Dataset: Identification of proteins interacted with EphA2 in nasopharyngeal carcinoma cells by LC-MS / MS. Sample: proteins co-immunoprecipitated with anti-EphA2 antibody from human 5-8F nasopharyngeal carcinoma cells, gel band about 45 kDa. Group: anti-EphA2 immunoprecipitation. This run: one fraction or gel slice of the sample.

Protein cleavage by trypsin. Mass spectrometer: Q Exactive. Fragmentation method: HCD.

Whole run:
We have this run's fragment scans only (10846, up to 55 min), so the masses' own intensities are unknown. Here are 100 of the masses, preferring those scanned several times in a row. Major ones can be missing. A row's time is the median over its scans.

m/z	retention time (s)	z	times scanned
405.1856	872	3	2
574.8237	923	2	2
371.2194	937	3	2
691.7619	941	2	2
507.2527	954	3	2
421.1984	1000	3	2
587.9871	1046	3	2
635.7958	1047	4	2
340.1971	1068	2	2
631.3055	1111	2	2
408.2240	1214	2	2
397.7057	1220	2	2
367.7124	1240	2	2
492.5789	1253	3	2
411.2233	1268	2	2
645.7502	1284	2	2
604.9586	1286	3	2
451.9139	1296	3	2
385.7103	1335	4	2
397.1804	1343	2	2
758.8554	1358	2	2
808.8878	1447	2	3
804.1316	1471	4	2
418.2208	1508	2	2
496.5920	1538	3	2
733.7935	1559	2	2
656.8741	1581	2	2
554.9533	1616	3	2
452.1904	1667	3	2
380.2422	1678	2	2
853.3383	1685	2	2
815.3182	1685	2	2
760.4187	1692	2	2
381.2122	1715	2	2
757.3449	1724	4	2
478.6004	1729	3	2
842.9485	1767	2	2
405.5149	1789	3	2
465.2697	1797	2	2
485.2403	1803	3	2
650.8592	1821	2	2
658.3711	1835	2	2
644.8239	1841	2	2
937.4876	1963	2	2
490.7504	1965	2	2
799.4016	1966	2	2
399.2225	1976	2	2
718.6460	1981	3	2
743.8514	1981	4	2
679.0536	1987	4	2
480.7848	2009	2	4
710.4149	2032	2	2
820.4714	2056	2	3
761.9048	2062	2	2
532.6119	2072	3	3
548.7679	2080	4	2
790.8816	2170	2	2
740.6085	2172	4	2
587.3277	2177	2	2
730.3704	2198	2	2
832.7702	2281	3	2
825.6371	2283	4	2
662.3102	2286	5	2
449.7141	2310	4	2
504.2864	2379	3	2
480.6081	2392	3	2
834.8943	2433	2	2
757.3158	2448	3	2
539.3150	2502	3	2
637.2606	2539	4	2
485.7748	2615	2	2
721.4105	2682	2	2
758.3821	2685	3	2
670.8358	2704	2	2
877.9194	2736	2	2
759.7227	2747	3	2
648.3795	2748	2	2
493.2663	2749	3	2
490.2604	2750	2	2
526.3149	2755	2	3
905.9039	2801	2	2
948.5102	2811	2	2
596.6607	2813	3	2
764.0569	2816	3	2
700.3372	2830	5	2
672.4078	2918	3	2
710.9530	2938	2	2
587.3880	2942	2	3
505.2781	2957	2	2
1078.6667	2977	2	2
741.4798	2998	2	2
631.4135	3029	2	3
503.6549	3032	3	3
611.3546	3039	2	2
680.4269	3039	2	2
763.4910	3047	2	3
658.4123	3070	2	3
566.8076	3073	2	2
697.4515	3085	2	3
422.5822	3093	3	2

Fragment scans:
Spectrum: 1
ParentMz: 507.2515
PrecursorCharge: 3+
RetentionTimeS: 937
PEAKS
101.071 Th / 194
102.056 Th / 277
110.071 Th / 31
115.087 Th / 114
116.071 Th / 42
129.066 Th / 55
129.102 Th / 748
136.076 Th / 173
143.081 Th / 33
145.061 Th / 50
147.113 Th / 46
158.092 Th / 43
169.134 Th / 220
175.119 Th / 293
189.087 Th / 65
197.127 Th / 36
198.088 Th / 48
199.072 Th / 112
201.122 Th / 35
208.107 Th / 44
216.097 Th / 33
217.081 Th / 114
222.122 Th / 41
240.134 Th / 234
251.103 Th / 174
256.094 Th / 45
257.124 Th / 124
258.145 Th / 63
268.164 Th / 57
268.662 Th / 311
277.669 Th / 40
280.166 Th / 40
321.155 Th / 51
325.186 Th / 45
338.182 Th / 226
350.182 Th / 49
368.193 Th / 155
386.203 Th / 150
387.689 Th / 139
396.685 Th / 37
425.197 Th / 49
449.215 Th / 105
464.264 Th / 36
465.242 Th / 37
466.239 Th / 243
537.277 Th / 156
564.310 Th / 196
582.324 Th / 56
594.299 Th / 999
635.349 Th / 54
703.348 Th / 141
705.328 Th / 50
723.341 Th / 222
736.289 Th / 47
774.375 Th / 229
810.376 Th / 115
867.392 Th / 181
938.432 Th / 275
Peak labels: 101.071 = Q immonium, 102.056 = a1, 129.066 = int. AG, 136.076 = Y immonium, 145.061 = int. GS, 158.092 = y1-NH3, 169.134 = int. PV-CO, 175.119 = y1, 189.087 = int. SE-CO, 197.127 = int. PV, 198.088 = int. AGS-H2O, 199.072 = int. SE-H2O, 216.097 = int. AGS, 217.081 = int. SE, 240.134 = b2-H2O, 257.124 = int. GAQ, 258.145 = b2, 268.164 = int. PVA, 321.155 = y2-NH3, 325.186 = int. QPV, 338.182 = y2, 368.193 = b3-H2O, 386.203 = b3, 396.685 = y7-H2O 2+, 425.197 = y8-H2O 2+, 449.215 = y3-NH3, 465.242 = b4-H2O, 466.239 = y3, 537.277 = y4, 564.310 = b5-H2O, 582.324 = b5, 594.299 = y5, 635.349 = b6-H2O, 705.328 = y6-H2O, 723.341 = y6, 810.376 = y7, 867.392 = y8, 938.432 = y9
Best match: EKQPVAGSEGAQYR
Estimated confidence: very likely
Other candidates: none
Source protein: Testin (TES, Q9UGI8)

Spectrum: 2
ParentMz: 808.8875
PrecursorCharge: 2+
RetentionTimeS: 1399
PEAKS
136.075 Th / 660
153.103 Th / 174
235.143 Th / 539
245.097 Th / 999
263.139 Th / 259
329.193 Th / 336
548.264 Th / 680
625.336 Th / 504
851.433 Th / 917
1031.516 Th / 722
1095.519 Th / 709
Peak labels: 136.075 = Y immonium, 235.143 = a2, 245.097 = int. PM[+15.9949], 263.139 = b2, 329.193 = y3, 548.264 = y10 2+, 625.336 = y6, 851.433 = y8, 1031.516 = y10-CH4SO, 1095.519 = y10
Best match: YVTSAPM[+15.9949]PEPQAPGR
Estimated confidence: very likely
Other candidates: none
Source protein: Immunoglobulin heavy constant mu (IGHM, P01871) (or a close relative)

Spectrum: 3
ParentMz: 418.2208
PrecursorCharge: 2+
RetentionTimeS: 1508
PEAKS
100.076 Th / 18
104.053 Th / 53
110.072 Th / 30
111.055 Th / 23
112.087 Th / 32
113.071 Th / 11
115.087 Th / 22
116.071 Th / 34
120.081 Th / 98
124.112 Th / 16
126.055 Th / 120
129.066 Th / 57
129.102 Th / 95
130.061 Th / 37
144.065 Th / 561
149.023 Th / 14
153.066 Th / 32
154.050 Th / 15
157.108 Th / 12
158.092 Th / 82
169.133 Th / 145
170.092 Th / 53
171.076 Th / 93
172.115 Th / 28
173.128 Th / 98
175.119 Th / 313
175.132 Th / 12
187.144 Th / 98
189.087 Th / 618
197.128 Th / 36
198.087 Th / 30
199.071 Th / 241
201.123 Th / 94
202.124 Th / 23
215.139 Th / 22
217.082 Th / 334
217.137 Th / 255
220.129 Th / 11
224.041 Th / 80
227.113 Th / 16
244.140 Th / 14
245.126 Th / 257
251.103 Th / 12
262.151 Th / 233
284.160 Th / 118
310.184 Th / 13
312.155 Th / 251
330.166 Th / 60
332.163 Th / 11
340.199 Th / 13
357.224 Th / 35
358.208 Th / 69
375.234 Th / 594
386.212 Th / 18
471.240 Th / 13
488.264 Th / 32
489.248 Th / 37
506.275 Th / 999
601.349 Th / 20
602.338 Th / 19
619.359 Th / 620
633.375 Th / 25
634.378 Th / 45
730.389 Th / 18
Peak labels: 104.053 = M immonium, 112.087 = R-NH3 immonium, 157.108 = y1-H2O, 158.092 = y1-NH3, 173.128 = int. IS-CO, 175.119 = y1, 187.144 = int. TL-CO, 189.087 = a2, 197.128 = int. TL-H2O, 199.071 = b2-H2O, 201.123 = int. IS, 215.139 = int. TL, 217.082 = b2, 244.140 = y2-H2O, 245.126 = y2-NH3, 262.151 = y2, 310.184 = y5 2+, 312.155 = b3-H2O, 330.166 = b3, 332.163 = int. MIS, 357.224 = y3-H2O, 358.208 = y3-NH3, 375.234 = y3, 488.264 = y4-H2O, 489.248 = y4-NH3, 506.275 = y4, 601.349 = y5-H2O, 602.338 = y5-NH3, 619.359 = y5
Best match: DTLMISR
Estimated confidence: near certain
Other candidates: none

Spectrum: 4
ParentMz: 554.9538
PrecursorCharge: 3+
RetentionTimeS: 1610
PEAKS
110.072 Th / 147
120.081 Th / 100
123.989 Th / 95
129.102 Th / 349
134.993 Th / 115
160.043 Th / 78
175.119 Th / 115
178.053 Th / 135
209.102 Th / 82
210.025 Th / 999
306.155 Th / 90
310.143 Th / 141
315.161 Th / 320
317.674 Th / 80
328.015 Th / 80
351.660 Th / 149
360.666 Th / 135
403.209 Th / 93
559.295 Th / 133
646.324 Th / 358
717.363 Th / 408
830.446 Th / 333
Peak labels: 110.072 = H immonium, 175.119 = y1, 209.102 = b2, 310.143 = b5 2+, 351.660 = b6-H2O 2+, 360.666 = b6 2+, 559.295 = y5, 646.324 = y6, 717.363 = y7, 830.446 = y8
Best match: HALHC[+57.0215]TILASAGQQR
Estimated confidence: near certain
Other candidates: none
Source protein: COP9 signalosome complex subunit 4 (COPS4, Q9BT78)

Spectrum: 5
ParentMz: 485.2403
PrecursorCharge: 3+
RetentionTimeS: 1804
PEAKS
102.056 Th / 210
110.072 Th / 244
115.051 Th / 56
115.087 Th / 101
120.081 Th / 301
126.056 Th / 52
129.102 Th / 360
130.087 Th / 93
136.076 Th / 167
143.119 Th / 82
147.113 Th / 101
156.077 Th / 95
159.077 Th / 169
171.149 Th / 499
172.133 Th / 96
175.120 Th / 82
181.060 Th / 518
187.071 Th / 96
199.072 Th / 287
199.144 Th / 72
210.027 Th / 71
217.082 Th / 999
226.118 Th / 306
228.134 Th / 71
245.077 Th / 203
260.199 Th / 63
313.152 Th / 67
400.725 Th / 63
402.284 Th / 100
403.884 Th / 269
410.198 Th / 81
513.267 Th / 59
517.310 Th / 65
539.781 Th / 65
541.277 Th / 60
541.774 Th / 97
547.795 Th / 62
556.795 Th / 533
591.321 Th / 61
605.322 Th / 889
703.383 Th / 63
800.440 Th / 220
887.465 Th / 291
Peak labels: 102.056 = E immonium, 129.102 = y1-H2O, 130.087 = y1-NH3, 147.113 = y1, 217.082 = a2, 226.118 = int. PQ, 245.077 = b2, 313.152 = int. PQS, 400.725 = y6 2+, 402.284 = y3, 403.884 = y10 3+, 517.310 = y4, 547.795 = y9-H2O 2+, 556.795 = y9 2+, 605.322 = y10 2+, 703.383 = y5, 800.440 = y6, 887.465 = y7
Best match: DEPPQSPWDRVK
Estimated confidence: near certain
Other candidates: none
Source protein: Apolipoprotein A-I (APOA1, P02647)

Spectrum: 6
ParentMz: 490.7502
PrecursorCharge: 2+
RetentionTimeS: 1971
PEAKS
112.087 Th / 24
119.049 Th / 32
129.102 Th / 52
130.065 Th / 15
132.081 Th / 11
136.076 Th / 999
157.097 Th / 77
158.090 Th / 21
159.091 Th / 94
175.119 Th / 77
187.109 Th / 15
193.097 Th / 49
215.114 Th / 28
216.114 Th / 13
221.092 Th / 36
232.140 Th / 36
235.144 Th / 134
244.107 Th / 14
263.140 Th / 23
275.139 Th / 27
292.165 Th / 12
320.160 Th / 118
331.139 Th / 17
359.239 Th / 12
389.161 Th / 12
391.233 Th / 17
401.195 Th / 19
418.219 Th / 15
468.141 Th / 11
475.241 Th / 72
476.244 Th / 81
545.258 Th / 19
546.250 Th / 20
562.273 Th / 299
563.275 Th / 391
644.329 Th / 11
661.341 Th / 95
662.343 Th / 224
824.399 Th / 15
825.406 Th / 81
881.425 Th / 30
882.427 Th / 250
Peak labels: 112.087 = R-NH3 immonium, 129.102 = a2, 136.076 = Y immonium, 157.097 = b2, 158.090 = y1-NH3, 159.091 = W immonium, 175.119 = y1, 187.109 = int. VS, 193.097 = int. GY-CO, 215.114 = y2-NH3, 216.114 = int. GW-CO, 221.092 = int. GY, 232.140 = y2, 235.144 = int. YV-CO, 244.107 = int. GW, 263.140 = int. YV, 292.165 = a3, 320.160 = b3, 331.139 = int. SGW, 401.195 = y3-NH3, 418.219 = y3, 475.241 = y4, 562.273 = y5, 661.341 = y6, 824.399 = y7, 881.425 = y8
Best match: VGYVSGWGR
Estimated confidence: near certain
Other candidates: none
Source protein: Haptoglobin (HP, P00738)

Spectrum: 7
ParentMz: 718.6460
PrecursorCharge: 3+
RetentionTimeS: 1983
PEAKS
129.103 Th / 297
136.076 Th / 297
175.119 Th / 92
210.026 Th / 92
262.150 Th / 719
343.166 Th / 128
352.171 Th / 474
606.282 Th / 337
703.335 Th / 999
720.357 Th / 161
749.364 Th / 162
Peak labels: 136.076 = Y immonium, 175.119 = y1, 262.150 = y2, 343.166 = y7-H2O 2+, 352.171 = y7 2+, 606.282 = y6, 703.335 = y7
Best match: YTYNYEAESSSGVPGTADSR
Estimated confidence: toss-up
Other candidates: none
Source protein: Apolipoprotein B-100 (APOB, P04114), if the peptide is right

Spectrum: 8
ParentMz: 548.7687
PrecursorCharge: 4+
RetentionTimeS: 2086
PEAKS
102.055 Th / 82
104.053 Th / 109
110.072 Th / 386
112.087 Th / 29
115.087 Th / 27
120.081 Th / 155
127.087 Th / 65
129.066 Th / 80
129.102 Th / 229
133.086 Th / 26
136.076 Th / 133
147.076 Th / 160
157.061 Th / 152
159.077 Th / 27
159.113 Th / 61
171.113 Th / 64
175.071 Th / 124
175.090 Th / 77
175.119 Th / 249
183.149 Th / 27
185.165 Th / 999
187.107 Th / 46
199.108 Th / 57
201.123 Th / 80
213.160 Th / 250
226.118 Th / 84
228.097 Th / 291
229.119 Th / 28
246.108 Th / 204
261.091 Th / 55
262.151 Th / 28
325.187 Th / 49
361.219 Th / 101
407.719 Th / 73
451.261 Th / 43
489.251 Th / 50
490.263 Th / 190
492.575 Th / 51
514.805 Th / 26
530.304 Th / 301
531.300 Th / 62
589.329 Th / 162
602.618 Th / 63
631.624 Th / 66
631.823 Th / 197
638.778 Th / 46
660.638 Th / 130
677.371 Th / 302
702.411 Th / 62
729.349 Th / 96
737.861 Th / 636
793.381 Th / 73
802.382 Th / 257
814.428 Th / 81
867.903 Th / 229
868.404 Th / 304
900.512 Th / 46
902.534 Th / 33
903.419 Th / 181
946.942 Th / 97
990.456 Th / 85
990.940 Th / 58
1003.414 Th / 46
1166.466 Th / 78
Peak labels: 102.055 = E immonium, 104.053 = M immonium, 110.072 = H immonium, 112.087 = R-NH3 immonium, 120.081 = F immonium, 136.076 = Y immonium, 147.076 = int. SS-CO, 157.061 = int. SS-H2O, 159.077 = int. SA, 159.113 = int. VS-CO, 171.113 = int. AV, 175.071 = int. SS, 175.119 = y1, 185.165 = a2, 187.107 = int. VS, 213.160 = b2, 228.097 = int. SSA-H2O, 246.108 = int. SSA, 261.091 = int. ME, 407.719 = y7 2+, 489.251 = y8 2+, 530.304 = y5, 602.618 = y15 3+, 631.624 = y16 3+, 631.823 = y10 2+, 660.638 = y17 3+, 677.371 = y6, 729.349 = y12-NH3 2+, 737.861 = y12 2+, 793.381 = y13-H2O 2+, 802.382 = y13 2+, 814.428 = y7, 867.903 = y14 2+, 868.404 = y14 2+ iso1, 903.419 = y15 2+, 946.942 = y16 2+, 990.456 = y17 2+
Best match: IVSSAMEPDREYHFGQAVR
Estimated confidence: near certain
Other candidates: none
Source protein: Complement factor H (CFH, P08603)
Further peaks fit a co-eluting peptide: KVPQVSTPTLVEVSR [z=3] - 262.151 = y2, 361.219 = y3, 490.263 = y4, 589.329 = y5, 702.411 = y6, 900.512 = y8

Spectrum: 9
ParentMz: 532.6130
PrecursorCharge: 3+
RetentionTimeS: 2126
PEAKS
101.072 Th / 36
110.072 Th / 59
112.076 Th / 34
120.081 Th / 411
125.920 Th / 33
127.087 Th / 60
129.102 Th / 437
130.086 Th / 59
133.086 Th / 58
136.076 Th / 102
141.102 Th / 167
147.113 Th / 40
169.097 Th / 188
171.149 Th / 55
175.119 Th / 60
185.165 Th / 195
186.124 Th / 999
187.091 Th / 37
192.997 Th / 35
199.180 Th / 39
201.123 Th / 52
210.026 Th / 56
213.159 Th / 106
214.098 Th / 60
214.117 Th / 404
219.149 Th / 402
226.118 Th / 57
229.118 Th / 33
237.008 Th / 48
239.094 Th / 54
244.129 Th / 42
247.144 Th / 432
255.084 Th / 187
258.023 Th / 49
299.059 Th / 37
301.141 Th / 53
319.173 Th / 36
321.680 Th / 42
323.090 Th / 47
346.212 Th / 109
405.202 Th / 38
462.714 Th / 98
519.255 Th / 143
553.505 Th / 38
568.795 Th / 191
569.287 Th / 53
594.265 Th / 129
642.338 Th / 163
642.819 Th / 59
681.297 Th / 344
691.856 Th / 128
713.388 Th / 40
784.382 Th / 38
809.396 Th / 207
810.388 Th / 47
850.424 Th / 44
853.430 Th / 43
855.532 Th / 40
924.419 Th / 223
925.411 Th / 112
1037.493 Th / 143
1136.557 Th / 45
Peak labels: 120.081 = F immonium, 175.119 = y1, 185.165 = int. VI-CO, 186.124 = a2, 201.123 = int. ID-CO, 213.159 = int. VI, 214.117 = b2, 219.149 = int. VF-CO, 229.118 = int. ID, 244.129 = int. DK, 247.144 = int. VF, 319.173 = y3, 346.212 = int. VVF, 405.202 = y8 2+, 462.714 = y9 2+, 519.255 = y10 2+, 568.795 = y11 2+, 594.265 = y6, 681.297 = y7, 691.856 = y13 2+, 809.396 = y8, 924.419 = y9, 1037.493 = y10, 1136.557 = y11
Best match: NVVFVIDKSGSMSGR
Estimated confidence: near certain
Other candidates: none
Source protein: Inter-alpha-trypsin inhibitor heavy chain H4 (ITIH4, Q14624)

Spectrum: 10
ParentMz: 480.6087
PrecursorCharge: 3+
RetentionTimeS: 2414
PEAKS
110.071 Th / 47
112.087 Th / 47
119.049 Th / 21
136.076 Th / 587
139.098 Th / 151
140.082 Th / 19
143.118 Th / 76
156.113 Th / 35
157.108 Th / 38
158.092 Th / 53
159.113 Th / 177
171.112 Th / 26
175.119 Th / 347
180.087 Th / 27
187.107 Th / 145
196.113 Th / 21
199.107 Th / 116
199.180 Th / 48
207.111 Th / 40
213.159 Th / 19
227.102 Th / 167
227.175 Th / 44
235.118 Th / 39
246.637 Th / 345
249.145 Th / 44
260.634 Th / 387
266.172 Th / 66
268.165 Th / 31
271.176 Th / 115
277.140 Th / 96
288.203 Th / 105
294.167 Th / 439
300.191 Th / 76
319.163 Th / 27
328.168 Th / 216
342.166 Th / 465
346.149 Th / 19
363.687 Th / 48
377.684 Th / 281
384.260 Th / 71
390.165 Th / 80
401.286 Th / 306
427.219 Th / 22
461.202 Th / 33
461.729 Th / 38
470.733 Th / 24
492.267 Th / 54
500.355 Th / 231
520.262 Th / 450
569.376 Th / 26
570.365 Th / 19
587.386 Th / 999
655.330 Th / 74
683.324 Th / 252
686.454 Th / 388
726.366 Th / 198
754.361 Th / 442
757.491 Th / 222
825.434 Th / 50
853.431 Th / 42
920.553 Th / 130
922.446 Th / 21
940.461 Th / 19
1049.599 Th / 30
Peak labels: 110.071 = H immonium, 112.087 = R-NH3 immonium, 136.076 = Y immonium, 143.118 = int. AV-CO, 157.108 = y1-H2O, 158.092 = y1-NH3, 171.112 = int. AV, 175.119 = y1, 187.107 = b3-H2O 2+, 196.113 = b3 2+, 199.107 = int. PE-CO, 199.180 = int. LL-CO, 213.159 = int. VL, 227.102 = int. PE, 227.175 = int. LL, 235.118 = int. HP, 260.634 = b4 2+, 266.172 = a2, 271.176 = y2-NH3, 277.140 = b2-NH3, 288.203 = y2, 294.167 = b2, 300.191 = int. SVL, 342.166 = b5 2+, 377.684 = b6 2+, 384.260 = y3-NH3, 390.165 = int. PEY, 401.286 = y3, 427.219 = b7 2+, 461.202 = int. PEYA, 461.729 = b8-H2O 2+, 470.733 = b8 2+, 492.267 = a4, 500.355 = y4, 520.262 = b4, 569.376 = y5-H2O, 570.365 = y5-NH3, 587.386 = y5, 655.330 = a5, 683.324 = b5, 686.454 = y6, 726.366 = a6, 754.361 = b6, 757.491 = y7, 825.434 = a7, 853.431 = b7, 920.553 = y8, 922.446 = b8-H2O, 940.461 = b8, 1049.599 = y9
Best match: RHPEYAVSVLLR
Estimated confidence: near certain
Other candidates: none
Source protein: Albumin (ALB, P02769, Bos taurus), a common contaminant

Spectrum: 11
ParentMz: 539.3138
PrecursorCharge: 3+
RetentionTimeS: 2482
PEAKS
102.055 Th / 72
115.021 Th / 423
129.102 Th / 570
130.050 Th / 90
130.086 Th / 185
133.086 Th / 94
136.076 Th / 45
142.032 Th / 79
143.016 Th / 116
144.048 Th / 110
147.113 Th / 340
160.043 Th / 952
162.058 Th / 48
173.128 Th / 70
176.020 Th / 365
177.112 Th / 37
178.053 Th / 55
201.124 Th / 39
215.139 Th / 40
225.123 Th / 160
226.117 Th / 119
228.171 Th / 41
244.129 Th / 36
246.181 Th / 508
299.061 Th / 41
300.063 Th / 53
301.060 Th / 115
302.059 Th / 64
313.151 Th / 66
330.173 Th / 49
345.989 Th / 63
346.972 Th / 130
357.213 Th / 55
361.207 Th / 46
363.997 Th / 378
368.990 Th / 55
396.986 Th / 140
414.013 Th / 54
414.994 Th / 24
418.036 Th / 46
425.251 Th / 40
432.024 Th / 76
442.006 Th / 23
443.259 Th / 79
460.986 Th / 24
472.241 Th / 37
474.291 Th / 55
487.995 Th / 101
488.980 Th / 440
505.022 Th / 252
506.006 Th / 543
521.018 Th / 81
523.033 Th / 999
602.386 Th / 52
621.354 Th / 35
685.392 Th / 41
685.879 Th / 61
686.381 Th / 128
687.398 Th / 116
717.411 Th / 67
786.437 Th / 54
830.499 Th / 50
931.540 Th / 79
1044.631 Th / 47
Peak labels: 102.055 = a1, 129.102 = y1-H2O, 130.050 = b1, 130.086 = y1-NH3, 147.113 = y1, 215.139 = a2, 225.123 = b2-H2O, 228.171 = y2-H2O, 246.181 = y2, 357.213 = int. LDK, 361.207 = y3, 443.259 = int. LSNK, 472.241 = int. DKLD, 474.291 = y4, 602.386 = y5, 685.392 = b6, 685.879 = b12 2+, 687.398 = y12 2+, 717.411 = y6, 786.437 = b7, 830.499 = y7, 931.540 = y8, 1044.631 = y9
Best match: [+42.0106]-SLSNKLTLDKLDVK
Estimated confidence: near certain
Other candidates: none
Source protein: Phosphoglycerate kinase 1 (PGK1, P00558)

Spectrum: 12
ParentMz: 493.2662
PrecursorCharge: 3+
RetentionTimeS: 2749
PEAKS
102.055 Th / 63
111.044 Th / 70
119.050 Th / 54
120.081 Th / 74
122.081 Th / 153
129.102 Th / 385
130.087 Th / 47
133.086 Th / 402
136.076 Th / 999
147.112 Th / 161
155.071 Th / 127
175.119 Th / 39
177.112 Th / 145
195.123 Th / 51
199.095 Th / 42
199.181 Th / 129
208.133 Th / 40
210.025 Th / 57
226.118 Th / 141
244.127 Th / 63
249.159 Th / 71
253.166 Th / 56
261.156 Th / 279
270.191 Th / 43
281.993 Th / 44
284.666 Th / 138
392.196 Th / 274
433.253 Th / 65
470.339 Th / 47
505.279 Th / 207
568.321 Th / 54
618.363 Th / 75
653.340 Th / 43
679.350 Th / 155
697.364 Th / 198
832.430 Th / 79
Peak labels: 129.102 = y1-H2O, 130.087 = y1-NH3, 136.076 = Y immonium, 147.112 = y1, 244.127 = y2-NH3, 253.166 = b2-NH3, 261.156 = y2, 270.191 = b2, 392.196 = y3, 433.253 = b3, 505.279 = y4, 618.363 = y5, 679.350 = b5-H2O, 697.364 = b5
Best match: IRYYTYLIMNK
Estimated confidence: near certain
Other candidates: none
Source protein: Complement C3 (C3, P01024)

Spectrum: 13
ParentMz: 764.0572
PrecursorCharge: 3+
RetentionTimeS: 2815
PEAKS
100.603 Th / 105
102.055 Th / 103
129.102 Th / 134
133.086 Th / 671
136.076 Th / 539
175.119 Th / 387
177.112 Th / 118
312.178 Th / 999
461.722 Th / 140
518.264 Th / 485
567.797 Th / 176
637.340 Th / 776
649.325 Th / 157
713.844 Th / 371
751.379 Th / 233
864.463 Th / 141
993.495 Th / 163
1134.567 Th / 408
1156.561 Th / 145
Peak labels: 102.055 = a1, 136.076 = Y immonium, 175.119 = y1, 312.178 = y2, 461.722 = b8 2+, 518.264 = b9 2+, 567.797 = b10 2+, 637.340 = y5, 649.325 = b11 2+, 713.844 = b12 2+, 751.379 = y6, 864.463 = y7, 993.495 = y8, 1156.561 = y9
Best match: EGAIHREELVYELNPLDHR
Estimated confidence: near certain
Other candidates: none
Source protein: Complement C4-A (C4A, P0C0L4) (or a close relative)

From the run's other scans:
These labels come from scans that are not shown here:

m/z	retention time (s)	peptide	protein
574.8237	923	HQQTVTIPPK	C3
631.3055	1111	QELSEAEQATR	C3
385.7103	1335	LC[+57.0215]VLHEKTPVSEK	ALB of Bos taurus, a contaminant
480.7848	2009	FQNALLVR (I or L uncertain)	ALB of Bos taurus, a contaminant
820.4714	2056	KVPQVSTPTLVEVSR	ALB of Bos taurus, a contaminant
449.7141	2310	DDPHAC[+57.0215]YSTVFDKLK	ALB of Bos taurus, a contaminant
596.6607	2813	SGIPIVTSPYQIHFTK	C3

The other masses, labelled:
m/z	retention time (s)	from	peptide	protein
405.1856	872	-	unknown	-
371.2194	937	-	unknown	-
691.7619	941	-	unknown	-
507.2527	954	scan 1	EKQPVAGSEGAQYR	TES
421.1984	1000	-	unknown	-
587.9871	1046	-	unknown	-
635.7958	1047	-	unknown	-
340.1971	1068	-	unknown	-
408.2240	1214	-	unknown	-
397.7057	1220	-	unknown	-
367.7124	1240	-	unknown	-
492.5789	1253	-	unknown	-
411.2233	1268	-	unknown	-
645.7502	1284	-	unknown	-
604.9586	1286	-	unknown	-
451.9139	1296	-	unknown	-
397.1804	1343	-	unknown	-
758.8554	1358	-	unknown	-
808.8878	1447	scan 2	YVTSAPM[+15.9949]PEPQAPGR	IGHM (or a close relative)
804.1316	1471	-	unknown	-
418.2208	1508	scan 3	DTLMISR	-
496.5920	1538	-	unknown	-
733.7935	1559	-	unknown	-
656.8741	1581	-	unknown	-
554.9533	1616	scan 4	HALHC[+57.0215]TILASAGQQR	COPS4
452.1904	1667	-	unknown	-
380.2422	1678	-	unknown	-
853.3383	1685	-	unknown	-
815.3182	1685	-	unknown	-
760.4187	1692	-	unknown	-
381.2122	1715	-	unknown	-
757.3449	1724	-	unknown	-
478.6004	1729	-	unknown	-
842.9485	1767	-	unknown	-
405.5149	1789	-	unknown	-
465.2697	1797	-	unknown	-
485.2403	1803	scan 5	DEPPQSPWDRVK	APOA1
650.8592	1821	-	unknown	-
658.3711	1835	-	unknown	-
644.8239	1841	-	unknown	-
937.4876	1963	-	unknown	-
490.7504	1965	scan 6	VGYVSGWGR	HP
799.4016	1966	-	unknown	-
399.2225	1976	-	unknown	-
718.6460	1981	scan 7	YTYNYEAESSSGVPGTADSR (uncertain)	APOB, if the peptide is right
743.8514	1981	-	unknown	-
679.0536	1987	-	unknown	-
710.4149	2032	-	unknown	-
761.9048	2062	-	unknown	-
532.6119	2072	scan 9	NVVFVIDKSGSMSGR	ITIH4
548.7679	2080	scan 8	IVSSAMEPDREYHFGQAVR	CFH
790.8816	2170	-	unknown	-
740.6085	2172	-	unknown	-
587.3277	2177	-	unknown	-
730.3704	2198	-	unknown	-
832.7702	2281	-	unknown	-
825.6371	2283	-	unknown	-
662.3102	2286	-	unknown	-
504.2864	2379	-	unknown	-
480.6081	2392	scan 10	RHPEYAVSVLLR	ALB of Bos taurus, a contaminant
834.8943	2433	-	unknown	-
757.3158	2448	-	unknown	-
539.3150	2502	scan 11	[+42.0106]-SLSNKLTLDKLDVK	PGK1
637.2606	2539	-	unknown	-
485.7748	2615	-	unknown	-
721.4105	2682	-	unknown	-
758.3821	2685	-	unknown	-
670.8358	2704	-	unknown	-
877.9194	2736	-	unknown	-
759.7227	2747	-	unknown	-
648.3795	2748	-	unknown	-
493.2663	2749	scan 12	IRYYTYLIMNK	C3
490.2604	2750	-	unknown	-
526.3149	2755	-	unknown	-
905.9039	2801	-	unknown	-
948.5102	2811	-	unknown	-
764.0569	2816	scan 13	EGAIHREELVYELNPLDHR	C4A (or a close relative)
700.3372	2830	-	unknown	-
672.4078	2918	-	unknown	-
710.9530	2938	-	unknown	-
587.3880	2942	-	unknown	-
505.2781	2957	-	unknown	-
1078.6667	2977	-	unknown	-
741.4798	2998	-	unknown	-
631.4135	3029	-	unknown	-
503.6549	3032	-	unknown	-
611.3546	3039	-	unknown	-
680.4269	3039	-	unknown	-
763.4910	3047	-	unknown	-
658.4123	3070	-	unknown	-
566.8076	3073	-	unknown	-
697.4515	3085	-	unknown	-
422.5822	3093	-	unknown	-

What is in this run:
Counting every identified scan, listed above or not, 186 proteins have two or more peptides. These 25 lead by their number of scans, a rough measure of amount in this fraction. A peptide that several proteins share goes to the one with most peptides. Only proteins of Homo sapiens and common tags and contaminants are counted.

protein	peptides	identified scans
Albumin (ALB, P02769, Bos taurus), a common contaminant	71	141
Actin, cytoplasmic 2 (ACTG1, P63261)	37	99
Complement C3 (C3, P01024)	64	95
Apolipoprotein B-100 (APOB, P04114)	67	75
Alpha-2-macroglobulin (A2M, P01023)	44	61
Albumin (ALB, P02768)	36	58
Apolipoprotein A-I (APOA1, P02647)	30	48
Keratin, type II cytoskeletal 1 (KRT1, P04264), a common contaminant	32	42
Complement C4-A (C4A, P0C0L4) (or a close relative)	34	41
Phosphoglycerate kinase 1 (PGK1, P00558)	20	36
Alpha-1-antitrypsin (SERPINA1, P01009)	22	33
Serotransferrin (TF, P02787)	25	32
Keratin, type I cytoskeletal 10 (KRT10, P13645), a common contaminant	25	32
Haptoglobin (HP, P00738)	21	32
Fructose-bisphosphate aldolase A (ALDOA, P04075)	19	27
Keratin, type II cytoskeletal 2 epidermal (KRT2, P35908), a common contaminant	23	25
Inter-alpha-trypsin inhibitor heavy chain H2 (ITIH2, P19823)	18	23
Keratin, type I cytoskeletal 9 (KRT9, P35527), a common contaminant	15	20
Small ribosomal subunit protein uS2 (RPSA, P08865)	14	20
26S proteasome regulatory subunit 10B (PSMC6, P62333)	15	19
Immunoglobulin heavy constant mu (IGHM, P01871)	14	18
Apolipoprotein A-IV (APOA4, P06727)	14	18
Fibronectin (FN1, P02751)	15	16
Heterogeneous nuclear ribonucleoprotein D0 (HNRNPD, Q14103)	14	16
Elongation factor 1-alpha 1 (EEF1A1, P68104) (or a close relative)	12	16